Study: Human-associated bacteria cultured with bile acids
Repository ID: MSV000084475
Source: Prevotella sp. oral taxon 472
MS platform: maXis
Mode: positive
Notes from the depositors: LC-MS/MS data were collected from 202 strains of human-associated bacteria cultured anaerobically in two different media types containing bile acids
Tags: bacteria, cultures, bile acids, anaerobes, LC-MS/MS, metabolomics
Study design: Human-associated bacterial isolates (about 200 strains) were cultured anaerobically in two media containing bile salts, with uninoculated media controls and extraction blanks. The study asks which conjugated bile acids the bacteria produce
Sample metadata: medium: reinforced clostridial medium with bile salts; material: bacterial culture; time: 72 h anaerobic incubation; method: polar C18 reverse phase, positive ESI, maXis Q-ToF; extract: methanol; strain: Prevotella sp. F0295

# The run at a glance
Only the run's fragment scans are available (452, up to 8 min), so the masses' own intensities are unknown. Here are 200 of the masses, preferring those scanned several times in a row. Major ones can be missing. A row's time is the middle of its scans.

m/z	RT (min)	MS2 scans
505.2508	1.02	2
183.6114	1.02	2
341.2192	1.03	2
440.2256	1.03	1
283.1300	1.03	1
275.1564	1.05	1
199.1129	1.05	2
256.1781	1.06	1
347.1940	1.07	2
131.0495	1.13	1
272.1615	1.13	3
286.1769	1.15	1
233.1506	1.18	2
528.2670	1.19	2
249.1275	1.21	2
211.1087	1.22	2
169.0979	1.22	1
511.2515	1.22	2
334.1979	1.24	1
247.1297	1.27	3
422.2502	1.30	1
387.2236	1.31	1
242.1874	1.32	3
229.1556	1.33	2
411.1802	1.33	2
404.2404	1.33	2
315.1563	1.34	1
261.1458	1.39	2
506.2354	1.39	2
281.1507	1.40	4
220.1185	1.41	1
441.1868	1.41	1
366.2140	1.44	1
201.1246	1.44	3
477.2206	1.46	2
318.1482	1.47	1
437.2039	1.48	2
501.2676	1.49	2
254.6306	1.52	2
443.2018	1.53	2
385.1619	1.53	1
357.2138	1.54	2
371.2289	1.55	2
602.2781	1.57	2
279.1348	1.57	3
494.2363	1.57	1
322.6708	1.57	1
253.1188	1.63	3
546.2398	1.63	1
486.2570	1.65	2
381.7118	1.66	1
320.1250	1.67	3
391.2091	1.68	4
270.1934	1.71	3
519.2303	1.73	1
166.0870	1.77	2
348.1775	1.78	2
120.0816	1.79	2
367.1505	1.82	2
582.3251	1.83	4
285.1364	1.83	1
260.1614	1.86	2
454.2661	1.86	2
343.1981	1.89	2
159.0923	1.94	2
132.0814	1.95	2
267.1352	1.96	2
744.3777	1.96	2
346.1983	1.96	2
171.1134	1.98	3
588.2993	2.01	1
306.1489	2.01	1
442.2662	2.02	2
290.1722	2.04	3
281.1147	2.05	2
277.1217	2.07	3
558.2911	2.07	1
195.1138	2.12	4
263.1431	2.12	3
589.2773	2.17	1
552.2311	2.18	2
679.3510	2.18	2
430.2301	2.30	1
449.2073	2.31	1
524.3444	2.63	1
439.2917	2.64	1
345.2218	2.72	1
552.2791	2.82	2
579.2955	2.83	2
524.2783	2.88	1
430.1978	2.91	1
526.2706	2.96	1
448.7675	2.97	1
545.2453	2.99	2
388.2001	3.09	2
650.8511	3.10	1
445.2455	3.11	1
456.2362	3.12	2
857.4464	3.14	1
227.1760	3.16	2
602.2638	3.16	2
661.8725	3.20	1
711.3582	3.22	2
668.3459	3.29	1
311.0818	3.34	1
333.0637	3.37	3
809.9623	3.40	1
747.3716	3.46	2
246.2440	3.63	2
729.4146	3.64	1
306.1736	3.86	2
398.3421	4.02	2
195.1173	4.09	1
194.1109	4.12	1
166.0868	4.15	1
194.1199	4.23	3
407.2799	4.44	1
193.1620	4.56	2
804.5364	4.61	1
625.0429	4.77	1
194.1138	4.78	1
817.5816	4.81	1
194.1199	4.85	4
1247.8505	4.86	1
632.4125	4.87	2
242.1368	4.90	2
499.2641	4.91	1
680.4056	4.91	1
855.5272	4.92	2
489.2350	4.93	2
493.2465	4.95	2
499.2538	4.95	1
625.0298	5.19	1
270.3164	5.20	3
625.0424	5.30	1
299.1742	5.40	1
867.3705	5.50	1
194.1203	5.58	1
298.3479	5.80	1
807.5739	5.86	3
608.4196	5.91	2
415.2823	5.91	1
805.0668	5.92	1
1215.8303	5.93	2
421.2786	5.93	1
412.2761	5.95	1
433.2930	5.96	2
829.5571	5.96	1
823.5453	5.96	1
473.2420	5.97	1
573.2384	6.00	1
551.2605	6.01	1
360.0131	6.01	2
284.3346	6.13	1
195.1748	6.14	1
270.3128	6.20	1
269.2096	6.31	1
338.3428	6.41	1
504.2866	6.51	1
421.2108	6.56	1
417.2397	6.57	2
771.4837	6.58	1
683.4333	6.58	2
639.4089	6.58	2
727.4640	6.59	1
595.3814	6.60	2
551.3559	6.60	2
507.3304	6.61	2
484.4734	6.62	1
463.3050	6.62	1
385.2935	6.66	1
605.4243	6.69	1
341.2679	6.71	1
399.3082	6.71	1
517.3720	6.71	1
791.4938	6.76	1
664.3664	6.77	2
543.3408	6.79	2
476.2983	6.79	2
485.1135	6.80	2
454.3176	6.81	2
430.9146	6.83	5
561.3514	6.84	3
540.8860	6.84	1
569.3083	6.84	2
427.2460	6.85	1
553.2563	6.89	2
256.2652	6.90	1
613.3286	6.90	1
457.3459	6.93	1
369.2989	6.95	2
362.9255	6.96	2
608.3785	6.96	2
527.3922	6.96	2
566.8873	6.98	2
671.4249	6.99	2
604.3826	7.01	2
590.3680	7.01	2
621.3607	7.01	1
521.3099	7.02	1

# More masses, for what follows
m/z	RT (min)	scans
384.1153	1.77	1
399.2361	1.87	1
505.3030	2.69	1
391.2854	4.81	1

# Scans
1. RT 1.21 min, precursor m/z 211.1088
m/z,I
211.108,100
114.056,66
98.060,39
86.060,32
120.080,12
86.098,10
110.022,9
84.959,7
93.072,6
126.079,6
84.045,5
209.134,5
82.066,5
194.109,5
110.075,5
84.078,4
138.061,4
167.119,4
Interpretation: [M+H]+ of C10H14N2O3; a weak lead is Cyclic-Pro-hyp, O=C1C2CC(O)CN2C(=O)C2CCCN12 or something close to it. Estimated probability 0.61. Likely class: Carboxylic acids and derivatives.
Peaks:
  m/z 82.066 C5H8N+
  m/z 84.045 C4H6NO+
  m/z 86.060 C4H8NO+
  m/z 98.060 C5H8NO+
  m/z 114.056 C5H8NO2+
  m/z 120.080 C8H10N+
  m/z 211.108 C10H15N2O3+ precursor

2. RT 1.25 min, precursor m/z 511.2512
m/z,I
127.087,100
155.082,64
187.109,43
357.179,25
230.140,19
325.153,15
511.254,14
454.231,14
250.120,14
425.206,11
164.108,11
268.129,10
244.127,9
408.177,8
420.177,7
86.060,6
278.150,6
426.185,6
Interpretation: [M+H]+ of C22H34N6O8; a weak lead is CC(NC(=O)C1CCCN1C(=O)CNC(=O)C1CC(O)CN1C(=O)C1CCCN1C(=O)CN)C(=O)O or something close to it. Estimated probability 0.69. Likely class: Polypeptides.
Peaks:
  m/z 86.060 C4H8NO+
  m/z 127.087 C6H11N2O+
  m/z 155.082 C7H11N2O2+
  m/z 164.108 C10H14NO+
  m/z 187.109 C8H15N2O3+
  m/z 268.129 C12H18N3O4+
  m/z 278.150 C14H20N3O3+
  m/z 325.153 C16H23NO6+•
  m/z 408.177 C19H26N3O7+
  m/z 420.177 C20H26N3O7+
  m/z 454.231 C20H32N5O7+
  m/z 511.254 C22H35N6O8+ precursor

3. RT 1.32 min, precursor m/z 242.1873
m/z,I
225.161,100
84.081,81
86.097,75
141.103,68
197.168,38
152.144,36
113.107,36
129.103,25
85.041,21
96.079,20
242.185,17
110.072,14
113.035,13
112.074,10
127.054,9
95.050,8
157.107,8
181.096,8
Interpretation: Ion C12H24N3O2+, likely [M+H]+ of C12H23N3O2; structure open. Estimated probability 0.70.
Peaks:
  m/z 84.081 C5H10N+
  m/z 85.041 C3H5N2O+
  m/z 86.097 C5H12N+
  m/z 110.072 C5H8N3+
  m/z 113.035 C4H5N2O2+
  m/z 113.107 C6H13N2+
  m/z 127.054 C10H7+
  m/z 129.103 C6H13N2O+
  m/z 141.103 C7H13N2O+
  m/z 152.144 C10H18N+
  m/z 225.161 C12H21N2O2+
  m/z 242.185 C12H24N3O2+ precursor
Candidates for C12H23N3O2 [M+H]+, with the chance of each:
  3-(4-aminobutyl)-6-(2-methylpropyl)piperazine-2,5-dione, CC(C)CC1NC(=O)C(CCCCN)NC1=O 0.34
  3-(4-aminobutyl)-6-[(2S)-butan-2-yl]piperazine-2,5-dione, CCC(C)C1NC(=O)C(CCCCN)NC1=O (in silico) 0.12
  something else 0.54

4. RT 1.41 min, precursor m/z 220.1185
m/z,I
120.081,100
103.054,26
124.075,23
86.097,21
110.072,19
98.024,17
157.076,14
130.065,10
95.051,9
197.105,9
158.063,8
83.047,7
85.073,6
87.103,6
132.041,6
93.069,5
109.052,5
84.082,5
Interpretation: Likely pantothenic acid, CC(C)(CO)C(O)C(=O)NCCC(=O)O (C9H17NO5, [M+H]+). A better scan would help confirm this. Estimated probability 0.80.
Peaks:
  m/z 84.082 C5H10N+
  m/z 86.097 C5H12N+
  m/z 93.069 C7H9+
  m/z 98.024 C4H4NO2+
  m/z 103.054 C8H7+
  m/z 120.081 C8H10N+
  m/z 124.075 C7H10NO+
  m/z 130.065 C9H8N+
Candidates for C9H17NO5 [M+H]+, with the chance of each:
  pantothenic acid, CC(C)(CO)C(O)C(=O)NCCC(=O)O 0.80
  something else 0.20

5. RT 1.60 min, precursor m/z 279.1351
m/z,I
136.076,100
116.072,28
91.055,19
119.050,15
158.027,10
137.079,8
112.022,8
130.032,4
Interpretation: Formula C14H18N2O4, ion [M+H]+. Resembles tyrosyl-proline (C1CCN(C(=O)C(N)Cc2ccc(O)cc2)C1C(=O)O) but not peak for peak; possibly an isomer. (Organic acids and derivatives > Carboxylic acids and derivatives).
Peaks:
  m/z 91.055 C7H7+
  m/z 116.072 C5H10NO2+
  m/z 119.050 C8H7O+
  m/z 136.076 C8H10NO+

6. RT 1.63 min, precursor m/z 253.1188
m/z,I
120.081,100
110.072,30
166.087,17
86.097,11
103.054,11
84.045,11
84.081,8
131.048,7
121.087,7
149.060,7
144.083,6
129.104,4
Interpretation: Ion C12H17N2O4+, likely [M+H]+ of C12H16N2O4; structure open. Estimated probability 0.97.
Peaks:
  m/z 84.045 C4H6NO+
  m/z 84.081 C5H10N+
  m/z 86.097 C5H12N+
  m/z 103.054 C8H7+
  m/z 120.081 C8H10N+
  m/z 131.048 C9H7O+
  m/z 149.060 C9H9O2+
Candidates for C12H16N2O4 [M+H]+, with the chance of each:
  Ser-phe, NC(CO)C(=O)NC(Cc1ccccc1)C(=O)O 0.14
  H-Phe-Ser-OH, NC(Cc1ccccc1)C(=O)NC(CO)C(=O)O 0.07
  NCC(O)C(=O)NC(Cc1ccccc1)C(=O)O (in silico) 0.03
  something else 0.76

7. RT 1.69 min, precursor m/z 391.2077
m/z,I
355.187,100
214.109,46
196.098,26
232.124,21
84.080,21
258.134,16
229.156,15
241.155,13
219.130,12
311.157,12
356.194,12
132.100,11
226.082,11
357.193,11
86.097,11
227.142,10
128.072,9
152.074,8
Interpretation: Ion C17H31N2O8+, likely [M+H]+ of C17H30N2O8; structure open. A better scan would help confirm this. Estimated probability 0.77.
Peaks:
  m/z 84.080 C5H10N+
  m/z 86.097 C5H12N+
  m/z 196.098 C10H14NO3+
  m/z 227.142 C16H19O+
  m/z 229.156 C11H21N2O3+
  m/z 241.155 C12H21N2O3+
  m/z 258.134 C12H20NO5+
  m/z 355.187 C17H27N2O6+
  m/z 356.194 C17H28N2O6+•

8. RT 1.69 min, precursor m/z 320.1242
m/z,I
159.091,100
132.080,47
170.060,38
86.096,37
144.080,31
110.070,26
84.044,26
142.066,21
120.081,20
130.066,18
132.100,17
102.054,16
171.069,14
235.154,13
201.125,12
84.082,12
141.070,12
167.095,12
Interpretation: Ion C15H18N3O5+, likely [M+H]+ of C15H17N3O5; structure open. Estimated probability 0.97.
Peaks:
  m/z 84.044 C4H6NO+
  m/z 86.096 C5H12N+
  m/z 102.054 C4H8NO2+
  m/z 120.081 C8H10N+
  m/z 132.080 C9H10N+
  m/z 141.070 C11H9+
  m/z 142.066 C10H8N+
  m/z 144.080 C10H10N+
  m/z 159.091 C10H11N2+
  m/z 167.095 C9H13NO2+•
  m/z 170.060 C11H8NO+
  m/z 171.069 C11H9NO+•
  m/z 201.125 C12H15N3+•
Candidates for C15H17N3O5 [M+H]+, with the chance of each:
  Tryptophyl-Aspartate, NC(Cc1c[nH]c2ccccc12)C(=O)NC(CC(=O)O)C(=O)O 0.39
  aspartyltryptophan, NC(CC(=O)O)C(=O)NC(Cc1c[nH]c2ccccc12)C(=O)O 0.03
  something else 0.58

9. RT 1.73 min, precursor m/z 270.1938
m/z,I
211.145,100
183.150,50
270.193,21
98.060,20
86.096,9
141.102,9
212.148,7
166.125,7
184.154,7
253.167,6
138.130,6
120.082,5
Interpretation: Ion C12H24N5O2+, likely [M+H]+ of C12H23N5O2; structure open. Estimated probability 0.97. Likely class: Carboxylic acids and derivatives.
Peaks:
  m/z 86.096 C5H12N+
  m/z 98.060 C5H8NO+
  m/z 141.102 C7H13N2O+
  m/z 183.150 C10H19N2O+
  m/z 211.145 C11H19N2O2+
  m/z 253.167 C12H21N4O2+
  m/z 270.193 C12H24N5O2+ precursor
Candidates for C12H23N5O2 [M+H]+, with the chance of each:
  cyclo(L-Leu-Arg), CC(C)CC1NC(=O)C(CCCNC(=N)N)NC1=O 0.44
  CCC(C)C1NC(=O)C(CCCNC(=N)N)NC1=O (in silico) 0.07
  something else 0.49

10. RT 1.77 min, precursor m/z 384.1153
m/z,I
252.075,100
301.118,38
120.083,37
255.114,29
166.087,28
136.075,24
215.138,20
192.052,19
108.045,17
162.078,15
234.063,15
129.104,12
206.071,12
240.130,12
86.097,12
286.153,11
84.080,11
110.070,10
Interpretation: Likely S-N6-succinyladenosine, O=C(O)CC(Nc1ncnc2c1ncn2C1OC(CO)C(O)C1O)C(=O)O (C14H17N5O8, [M+H]+). Estimated probability 0.73.
Peaks:
  m/z 84.080 C5H10N+
  m/z 86.097 C5H12N+
  m/z 108.045 C6H6NO+
  m/z 136.075 C8H10NO+
  m/z 192.052 C7H6N5O2+
  m/z 206.071 C13H8N3+
  m/z 234.063 C9H8N5O3+
  m/z 252.075 C11H12N2O5+•
Candidates for C14H17N5O8 [M+H]+, with the chance of each:
  S-N6-succinyladenosine, O=C(O)CC(Nc1ncnc2c1ncn2C1OC(CO)C(O)C1O)C(=O)O 0.73
  something else 0.27

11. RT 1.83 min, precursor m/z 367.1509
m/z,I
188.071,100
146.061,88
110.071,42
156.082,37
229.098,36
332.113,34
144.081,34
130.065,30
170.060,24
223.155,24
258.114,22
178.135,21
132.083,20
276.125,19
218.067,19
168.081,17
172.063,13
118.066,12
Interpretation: [M+H]+ of C17H22N2O7; a weak lead is 1-beta-D-Glucopyranosyl-L-tryptophan, NC(Cc1cn(C2OC(CO)C(O)C(O)C2O)c2ccccc12)C(=O)O or something close to it. Estimated probability 0.69.
Peaks:
  m/z 118.066 C8H8N+
  m/z 130.065 C9H8N+
  m/z 144.081 C10H10N+
  m/z 156.082 C11H10N+
  m/z 168.081 C12H10N+
  m/z 170.060 C11H8NO+
  m/z 172.063 C10H8N2O+•
  m/z 178.135 C12H18O+•
  m/z 188.071 C11H10NO2+
  m/z 218.067 C8H12NO6+
  m/z 229.098 C13H13N2O2+
  m/z 258.114 C15H16NO3+
  m/z 332.113 C17H18NO6+
Candidates for C17H22N2O7 [M+H]+, with the chance of each:
  1-beta-D-Glucopyranosyl-L-tryptophan, NC(Cc1cn(C2OC(CO)C(O)C(O)C2O)c2ccccc12)C(=O)O 0.16
  Tryptophan 2-C-mannoside, NC(Cc1c(C2OC(CO)C(O)C(O)C2O)[nH]c2ccccc12)C(=O)O 0.05
  something else 0.79

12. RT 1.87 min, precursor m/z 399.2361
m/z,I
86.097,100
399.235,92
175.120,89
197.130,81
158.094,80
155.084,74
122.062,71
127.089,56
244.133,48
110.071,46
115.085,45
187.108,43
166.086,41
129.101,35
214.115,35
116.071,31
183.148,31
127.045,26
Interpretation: [M+H]+ of C17H30N6O5; a weak lead is Pyroglutamylisoleucylarginine, CCC(C)C(NC(=O)C1CCC(=O)N1)C(=O)NC(CCCN=C(N)N)C(=O)O or something close to it. A better scan would help confirm this. Estimated probability 0.53.
Peaks:
  m/z 86.097 C5H12N+
  m/z 110.071 C5H8N3+
  m/z 116.071 C5H10NO2+
  m/z 166.086 C9H12NO2+
  m/z 175.120 C6H15N4O2+
  m/z 187.108 C8H15N2O3+
  m/z 399.235 C17H31N6O5+ precursor
Candidates for C17H30N6O5 [M+H]+, with the chance of each:
  Pyroglutamylisoleucylarginine, CCC(C)C(NC(=O)C1CCC(=O)N1)C(=O)NC(CCCN=C(N)N)C(=O)O 0.11
  CC(C)CC(NC(=O)C1CCC(=O)N1)C(=O)NC(CCCN=C(N)N)C(=O)O 0.06
  something else 0.83

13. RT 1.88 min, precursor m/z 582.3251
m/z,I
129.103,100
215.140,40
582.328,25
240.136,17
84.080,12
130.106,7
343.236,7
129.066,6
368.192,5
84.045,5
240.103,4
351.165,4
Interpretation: Ion C26H44N7O8+, likely [M+H]+ of C26H43N7O8; structure open. Estimated probability 0.98. Likely class: Polypeptides.
Peaks:
  m/z 84.045 C4H6NO+
  m/z 84.080 C5H10N+
  m/z 129.066 C5H9N2O2+
  m/z 129.103 C6H13N2O+
  m/z 215.140 C13H17N3+•
  m/z 240.103 C15H14NO2+
  m/z 351.165 C16H23N4O5+
  m/z 368.192 C16H26N5O5+
  m/z 582.328 C26H44N7O8+ precursor

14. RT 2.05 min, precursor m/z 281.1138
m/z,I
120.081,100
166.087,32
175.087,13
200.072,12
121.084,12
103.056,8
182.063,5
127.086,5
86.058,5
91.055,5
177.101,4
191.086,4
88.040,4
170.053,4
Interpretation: Asp-Phe, NC(CC(=O)O)C(=O)NC(Cc1ccccc1)C(=O)O or a close isomer (C13H16N2O5, [M+H]+). Estimated probability 0.94. Likely class: Carboxylic acids and derivatives.
Peaks:
  m/z 88.040 C3H6NO2+
  m/z 91.055 C7H7+
  m/z 120.081 C8H10N+
  m/z 127.086 C6H11N2O+
  m/z 175.087 C10H11N2O+

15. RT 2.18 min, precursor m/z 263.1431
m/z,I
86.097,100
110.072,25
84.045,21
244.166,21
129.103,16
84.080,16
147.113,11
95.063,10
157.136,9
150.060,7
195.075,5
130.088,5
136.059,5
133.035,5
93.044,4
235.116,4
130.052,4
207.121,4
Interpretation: Ion C11H23N2O3S+, likely [M+H]+ of C11H22N2O3S; structure open. Estimated probability 0.95. Likely class: Carboxylic acids and derivatives.
Peaks:
  m/z 84.045 C4H6NO+
  m/z 84.080 C5H10N+
  m/z 86.097 C5H12N+
  m/z 93.044 C5H5N2+
  m/z 129.103 C6H13N2O+
  m/z 147.113 C6H15N2O2+
Candidates for C11H22N2O3S [M+H]+, with the chance of each:
  Leu-met, CSCCC(NC(=O)C(N)CC(C)C)C(=O)O 0.17
  H-Ile-Met-OH, CCC(C)C(N)C(=O)NC(CCSC)C(=O)O 0.06
  something else 0.77

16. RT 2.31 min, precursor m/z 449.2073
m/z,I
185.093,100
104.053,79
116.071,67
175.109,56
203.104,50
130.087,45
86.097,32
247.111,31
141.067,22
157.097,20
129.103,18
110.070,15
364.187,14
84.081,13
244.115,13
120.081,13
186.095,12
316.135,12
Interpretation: [M+H]+ of C18H32N4O7S; a weak lead is CSCCC(NC(=O)C(NC(=O)C(N)C(C)O)C(C)O)C(=O)N1CCCC1C(=O)O or something close to it. Estimated probability 0.56. Likely class: Carboxylic acids and derivatives.
Peaks:
  m/z 84.081 C5H10N+
  m/z 86.097 C5H12N+
  m/z 104.053 C4H10NS+
  m/z 110.070 C5H8N3+
  m/z 116.071 C5H10NO2+
  m/z 120.081 C8H10N+
  m/z 130.087 C6H12NO2+
  m/z 157.097 C7H13N2O2+
  m/z 185.093 C8H13N2O3+
  m/z 203.104 C8H15N2O4+
  m/z 247.111 C10H19N2O3S+
  m/z 364.187 C18H26N3O5+

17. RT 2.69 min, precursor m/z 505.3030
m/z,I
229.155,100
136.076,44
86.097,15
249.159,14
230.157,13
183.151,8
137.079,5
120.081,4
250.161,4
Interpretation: [M+H]+ of C26H40N4O6; a weak lead is CCC(C)C(NC(=O)C1CCCN1C(=O)C(NC(=O)C(N)Cc1ccc(O)cc1)C(C)CC)C(=O)O or something close to it. Estimated probability 0.53.
Peaks:
  m/z 86.097 C5H12N+
  m/z 120.081 C8H10N+
  m/z 136.076 C8H10NO+
  m/z 229.155 C11H21N2O3+
  m/z 249.159 C14H21N2O2+
Candidates for C26H40N4O6 [M+H]+, with the chance of each:
  CCC(C)C(NC(=O)C1CCCN1C(=O)C(NC(=O)C(N)Cc1ccc(O)cc1)C(C)CC)C(=O)O 0.38
  CCC(C)C(NC(=O)C1CCCN1C(=O)C(CC(C)C)NC(=O)C(N)Cc1ccc(O)cc1)C(=O)O (in silico) 0.03
  CCC(C)C(NC(=O)C(N)Cc1ccc(O)cc1)C(=O)N1CCCC1C(=O)NC(CC(C)C)C(=O)O (in silico) 0.03
  something else 0.56

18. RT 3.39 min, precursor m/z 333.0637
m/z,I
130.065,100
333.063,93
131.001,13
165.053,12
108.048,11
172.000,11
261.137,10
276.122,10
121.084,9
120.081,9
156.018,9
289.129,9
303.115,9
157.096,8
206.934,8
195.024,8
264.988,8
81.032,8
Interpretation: Likely Sulfadimethoxine, COc1cc(NS(=O)(=O)c2ccc(N)cc2)nc(OC)n1 or a close isomer (C12H14N4O4S, [M+Na]+). Another ion of the same compound would help confirm this. Estimated probability 0.79.
Peaks:
  m/z 108.048 C3H10NOS+
  m/z 120.081 C8H10N+
  m/z 130.065 C9H8N+
  m/z 165.053 C7H7N3O2+•
  m/z 333.063 C12H14N4NaO4S+ precursor

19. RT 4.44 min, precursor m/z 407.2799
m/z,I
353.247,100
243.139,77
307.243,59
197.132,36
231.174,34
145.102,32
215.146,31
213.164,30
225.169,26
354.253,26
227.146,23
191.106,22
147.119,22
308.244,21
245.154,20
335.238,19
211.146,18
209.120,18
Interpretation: Likely 3-alpha-7-beta-12-keto, CC(CCC(=O)O)C1CCC2C3C(O)CC4CC(O)CCC4(C)C3CC(=O)C12C (C24H38O5, [M+H]+).

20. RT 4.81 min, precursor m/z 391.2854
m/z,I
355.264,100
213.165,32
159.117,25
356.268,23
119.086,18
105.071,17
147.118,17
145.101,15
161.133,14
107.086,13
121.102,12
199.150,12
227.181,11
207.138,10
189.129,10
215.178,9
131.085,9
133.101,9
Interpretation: [M+H-H2O]+, C24H40O5, CC(CCC(=O)O)C1CCC2C3C(O)CC4CC(O)CCC4(C)C3CC(O)C12C, cholic acid [level 2] Could also be Cygnocholic acid (CC(CCC(=O)O)C1CC(O)C2C3C(O)CC4CC(O)CCC4(C)C3CCC12C).
Peaks:
  m/z 107.086 C8H11+
  m/z 119.086 C9H11+
  m/z 121.102 C9H13+
  m/z 131.085 C10H11+
  m/z 133.101 C10H13+
  m/z 145.101 C11H13+
  m/z 147.118 C11H15+
  m/z 159.117 C12H15+
  m/z 161.133 C12H17+
  m/z 207.138 C13H19O2+
  m/z 215.178 C16H23+
  m/z 355.264 C24H35O2+

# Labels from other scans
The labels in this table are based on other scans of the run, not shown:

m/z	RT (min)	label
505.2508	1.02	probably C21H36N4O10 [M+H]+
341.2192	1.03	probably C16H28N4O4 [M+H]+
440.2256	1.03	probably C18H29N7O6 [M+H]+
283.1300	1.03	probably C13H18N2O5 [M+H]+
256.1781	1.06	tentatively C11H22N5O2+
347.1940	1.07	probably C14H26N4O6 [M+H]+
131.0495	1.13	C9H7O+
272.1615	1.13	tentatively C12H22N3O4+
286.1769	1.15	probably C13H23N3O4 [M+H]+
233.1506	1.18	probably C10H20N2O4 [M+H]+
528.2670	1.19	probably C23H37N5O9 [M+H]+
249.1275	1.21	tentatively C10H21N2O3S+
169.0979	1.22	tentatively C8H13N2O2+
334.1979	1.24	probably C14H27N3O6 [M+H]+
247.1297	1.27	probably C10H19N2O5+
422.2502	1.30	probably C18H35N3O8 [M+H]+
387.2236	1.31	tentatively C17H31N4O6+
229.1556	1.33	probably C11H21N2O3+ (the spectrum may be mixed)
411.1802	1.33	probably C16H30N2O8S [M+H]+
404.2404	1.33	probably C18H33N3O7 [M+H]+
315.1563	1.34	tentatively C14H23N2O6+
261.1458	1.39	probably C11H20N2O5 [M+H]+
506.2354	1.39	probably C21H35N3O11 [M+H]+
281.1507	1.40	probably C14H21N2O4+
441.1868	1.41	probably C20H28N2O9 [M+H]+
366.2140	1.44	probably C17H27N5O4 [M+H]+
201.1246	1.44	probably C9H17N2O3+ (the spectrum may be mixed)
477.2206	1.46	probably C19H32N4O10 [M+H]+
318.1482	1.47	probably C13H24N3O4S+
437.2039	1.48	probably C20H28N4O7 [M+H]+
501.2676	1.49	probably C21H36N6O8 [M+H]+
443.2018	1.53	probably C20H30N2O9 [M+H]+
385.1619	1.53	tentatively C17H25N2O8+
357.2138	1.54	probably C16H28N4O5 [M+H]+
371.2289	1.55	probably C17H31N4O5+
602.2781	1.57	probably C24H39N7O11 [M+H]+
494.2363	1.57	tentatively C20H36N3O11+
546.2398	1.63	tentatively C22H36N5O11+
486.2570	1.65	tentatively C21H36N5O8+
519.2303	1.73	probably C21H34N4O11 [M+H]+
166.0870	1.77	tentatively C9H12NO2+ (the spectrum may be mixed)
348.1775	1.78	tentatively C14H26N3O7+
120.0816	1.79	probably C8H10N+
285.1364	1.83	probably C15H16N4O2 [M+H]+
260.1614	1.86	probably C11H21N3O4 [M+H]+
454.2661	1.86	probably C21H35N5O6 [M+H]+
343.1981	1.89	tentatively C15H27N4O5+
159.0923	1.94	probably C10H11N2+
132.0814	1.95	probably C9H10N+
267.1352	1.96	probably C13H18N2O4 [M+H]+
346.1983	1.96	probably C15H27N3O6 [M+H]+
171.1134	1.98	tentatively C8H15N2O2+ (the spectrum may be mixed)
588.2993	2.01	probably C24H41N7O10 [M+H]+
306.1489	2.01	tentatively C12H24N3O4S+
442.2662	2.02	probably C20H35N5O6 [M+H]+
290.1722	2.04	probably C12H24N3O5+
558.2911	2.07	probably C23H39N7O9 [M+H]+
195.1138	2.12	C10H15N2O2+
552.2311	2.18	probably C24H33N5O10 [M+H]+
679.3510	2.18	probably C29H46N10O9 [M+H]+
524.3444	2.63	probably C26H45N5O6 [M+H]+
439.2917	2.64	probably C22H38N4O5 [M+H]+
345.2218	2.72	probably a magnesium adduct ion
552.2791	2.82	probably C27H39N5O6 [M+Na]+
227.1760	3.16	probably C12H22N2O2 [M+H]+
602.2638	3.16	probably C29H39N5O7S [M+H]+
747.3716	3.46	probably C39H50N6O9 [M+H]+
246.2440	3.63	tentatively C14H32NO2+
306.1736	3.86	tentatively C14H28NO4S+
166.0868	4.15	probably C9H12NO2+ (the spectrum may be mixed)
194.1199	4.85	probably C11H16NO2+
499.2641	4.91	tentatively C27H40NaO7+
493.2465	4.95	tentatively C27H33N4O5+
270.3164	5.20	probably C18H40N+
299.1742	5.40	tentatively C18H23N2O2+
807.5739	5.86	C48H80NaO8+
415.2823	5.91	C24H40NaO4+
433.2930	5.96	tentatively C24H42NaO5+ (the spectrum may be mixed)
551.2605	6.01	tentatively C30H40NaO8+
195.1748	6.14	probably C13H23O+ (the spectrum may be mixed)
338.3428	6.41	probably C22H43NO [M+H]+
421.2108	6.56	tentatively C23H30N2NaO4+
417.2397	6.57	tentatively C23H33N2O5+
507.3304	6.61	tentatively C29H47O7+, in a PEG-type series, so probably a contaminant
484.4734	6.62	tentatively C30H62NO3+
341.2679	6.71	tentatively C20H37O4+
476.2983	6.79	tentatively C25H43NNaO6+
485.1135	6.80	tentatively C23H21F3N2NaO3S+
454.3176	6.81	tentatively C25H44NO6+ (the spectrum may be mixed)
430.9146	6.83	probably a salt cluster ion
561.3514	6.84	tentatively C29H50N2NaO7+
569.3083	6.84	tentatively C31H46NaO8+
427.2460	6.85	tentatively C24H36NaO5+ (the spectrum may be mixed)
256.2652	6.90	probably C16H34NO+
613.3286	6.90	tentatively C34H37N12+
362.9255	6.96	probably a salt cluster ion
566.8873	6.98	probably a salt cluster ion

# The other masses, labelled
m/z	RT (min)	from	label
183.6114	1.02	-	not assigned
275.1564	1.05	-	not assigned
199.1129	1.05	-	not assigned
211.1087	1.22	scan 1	tentatively Cyclic-Pro-hyp or an isomer, C10H14N2O3 [M+H]+
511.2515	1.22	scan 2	tentatively CC(NC(=O)C1CCCN1C(=O)CNC(=O)C1CC(O)CN1C(=O)C1CCCN1C(=O)CN)C(=O)O or an isomer, C22H34N6O8 [M+H]+
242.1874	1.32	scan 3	probably C12H23N3O2 [M+H]+
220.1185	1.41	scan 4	likely pantothenic acid, C9H17NO5 [M+H]+
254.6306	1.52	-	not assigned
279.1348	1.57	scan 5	tentatively tyrosyl-proline or an isomer, C14H18N2O4 [M+H]+
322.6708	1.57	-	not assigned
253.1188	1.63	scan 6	probably C12H16N2O4 [M+H]+
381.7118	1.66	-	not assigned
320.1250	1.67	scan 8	probably C15H17N3O5 [M+H]+
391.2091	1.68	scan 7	probably C17H30N2O8 [M+H]+
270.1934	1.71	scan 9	probably C12H23N5O2 [M+H]+
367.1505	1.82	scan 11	tentatively 1-beta-D-Glucopyranosyl-L-tryptophan or an isomer, C17H22N2O7 [M+H]+
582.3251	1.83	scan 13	probably C26H43N7O8 [M+H]+
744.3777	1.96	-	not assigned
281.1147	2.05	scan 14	Asp-Phe or an isomer, C13H16N2O5 [M+H]+
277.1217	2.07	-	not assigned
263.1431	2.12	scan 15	probably C11H22N2O3S [M+H]+
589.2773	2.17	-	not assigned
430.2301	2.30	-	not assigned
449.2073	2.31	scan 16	tentatively CSCCC(NC(=O)C(NC(=O)C(N)C(C)O)C(C)O)C(=O)N1CCCC1C(=O)O or an isomer, C18H32N4O7S [M+H]+
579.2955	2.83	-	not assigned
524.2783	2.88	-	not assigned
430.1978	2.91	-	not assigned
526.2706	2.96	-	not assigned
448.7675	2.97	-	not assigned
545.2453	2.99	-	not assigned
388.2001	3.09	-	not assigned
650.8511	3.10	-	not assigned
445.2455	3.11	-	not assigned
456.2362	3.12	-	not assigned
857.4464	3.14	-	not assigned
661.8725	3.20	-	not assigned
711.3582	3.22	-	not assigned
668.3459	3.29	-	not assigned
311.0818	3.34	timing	probably [M+H]+ of the molecule that gives 333.0637 (likely Sulfadimethoxine or an isomer), often an added standard
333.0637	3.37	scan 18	likely Sulfadimethoxine or an isomer, C12H14N4O4S [M+Na]+, often an added standard
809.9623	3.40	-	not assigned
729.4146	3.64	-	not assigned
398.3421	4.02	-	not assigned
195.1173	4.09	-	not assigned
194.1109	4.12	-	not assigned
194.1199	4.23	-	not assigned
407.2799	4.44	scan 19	likely 3-alpha-7-beta-12-keto, C24H38O5 [M+H]+
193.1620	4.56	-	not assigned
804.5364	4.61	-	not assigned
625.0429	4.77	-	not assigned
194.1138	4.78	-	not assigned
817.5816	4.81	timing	probably [2M+H]+ of the molecule that gives 391.2854 (putatively cholic acid or an isomer)
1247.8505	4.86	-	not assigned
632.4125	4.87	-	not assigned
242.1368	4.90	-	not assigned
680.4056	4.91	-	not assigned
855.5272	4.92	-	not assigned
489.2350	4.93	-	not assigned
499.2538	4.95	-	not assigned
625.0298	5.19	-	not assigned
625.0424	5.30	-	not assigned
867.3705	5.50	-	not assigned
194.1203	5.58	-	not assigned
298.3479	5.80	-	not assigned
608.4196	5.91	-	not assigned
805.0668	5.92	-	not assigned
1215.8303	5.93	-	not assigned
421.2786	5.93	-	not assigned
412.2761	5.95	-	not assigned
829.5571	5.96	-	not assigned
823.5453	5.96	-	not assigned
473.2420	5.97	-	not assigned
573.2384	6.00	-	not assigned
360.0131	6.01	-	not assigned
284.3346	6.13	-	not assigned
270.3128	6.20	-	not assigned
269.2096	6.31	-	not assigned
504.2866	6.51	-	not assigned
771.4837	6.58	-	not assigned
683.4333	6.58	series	likely an ethoxylated polymer, in a series with steps of C2H4O
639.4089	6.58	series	likely an ethoxylated polymer, in a series with steps of C2H4O
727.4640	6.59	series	likely an ethoxylated polymer, in a series with steps of C2H4O
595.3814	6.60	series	likely an ethoxylated polymer, in a series with steps of C2H4O
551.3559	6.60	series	likely an ethoxylated polymer, in a series with steps of C2H4O
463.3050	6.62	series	likely an ethoxylated polymer, in a series with steps of C2H4O
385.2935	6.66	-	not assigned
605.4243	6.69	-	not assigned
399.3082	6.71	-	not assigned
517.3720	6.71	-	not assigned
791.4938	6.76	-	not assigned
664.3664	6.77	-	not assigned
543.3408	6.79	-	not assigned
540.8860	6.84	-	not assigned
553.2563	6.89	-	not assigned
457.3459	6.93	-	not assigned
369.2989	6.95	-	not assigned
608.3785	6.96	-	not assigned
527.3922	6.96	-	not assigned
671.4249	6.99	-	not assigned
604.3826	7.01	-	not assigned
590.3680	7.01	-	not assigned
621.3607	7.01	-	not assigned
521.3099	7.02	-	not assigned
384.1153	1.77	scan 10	likely S-N6-succinyladenosine, C14H17N5O8 [M+H]+
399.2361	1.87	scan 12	tentatively Pyroglutamylisoleucylarginine or an isomer, C17H30N6O5 [M+H]+
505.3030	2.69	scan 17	tentatively CCC(C)C(NC(=O)C1CCCN1C(=O)C(NC(=O)C(N)Cc1ccc(O)cc1)C(C)CC)C(=O)O or an isomer, C26H40N4O6 [M+H]+
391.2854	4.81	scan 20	putatively cholic acid or an isomer, C24H40O5 [M+H-H2O]+

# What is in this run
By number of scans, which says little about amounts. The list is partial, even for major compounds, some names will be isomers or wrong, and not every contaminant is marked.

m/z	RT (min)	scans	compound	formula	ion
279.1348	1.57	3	tentatively tyrosyl-proline or an isomer	C14H18N2O4	[M+H]+
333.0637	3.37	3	likely Sulfadimethoxine or an isomer, often an added standard	C12H14N4O4S	[M+Na]+
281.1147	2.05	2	Asp-Phe or an isomer	C13H16N2O5	[M+H]+
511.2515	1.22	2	tentatively CC(NC(=O)C1CCCN1C(=O)CNC(=O)C1CC(O)CN1C(=O)C1CCCN1C(=O)CN)C(=O)O or an isomer	C22H34N6O8	[M+H]+
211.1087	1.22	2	tentatively Cyclic-Pro-hyp or an isomer	C10H14N2O3	[M+H]+
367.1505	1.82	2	tentatively 1-beta-D-Glucopyranosyl-L-tryptophan or an isomer	C17H22N2O7	[M+H]+
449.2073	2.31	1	tentatively CSCCC(NC(=O)C(NC(=O)C(N)C(C)O)C(C)O)C(=O)N1CCCC1C(=O)O or an isomer	C18H32N4O7S	[M+H]+
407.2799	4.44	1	likely 3-alpha-7-beta-12-keto	C24H38O5	[M+H]+
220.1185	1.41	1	likely pantothenic acid	C9H17NO5	[M+H]+
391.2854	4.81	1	putatively cholic acid or an isomer	C24H40O5	[M+H-H2O]+
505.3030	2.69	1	tentatively CCC(C)C(NC(=O)C1CCCN1C(=O)C(NC(=O)C(N)Cc1ccc(O)cc1)C(C)CC)C(=O)O or an isomer	C26H40N4O6	[M+H]+
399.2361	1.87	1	tentatively Pyroglutamylisoleucylarginine or an isomer	C17H30N6O5	[M+H]+
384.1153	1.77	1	likely S-N6-succinyladenosine	C14H17N5O8	[M+H]+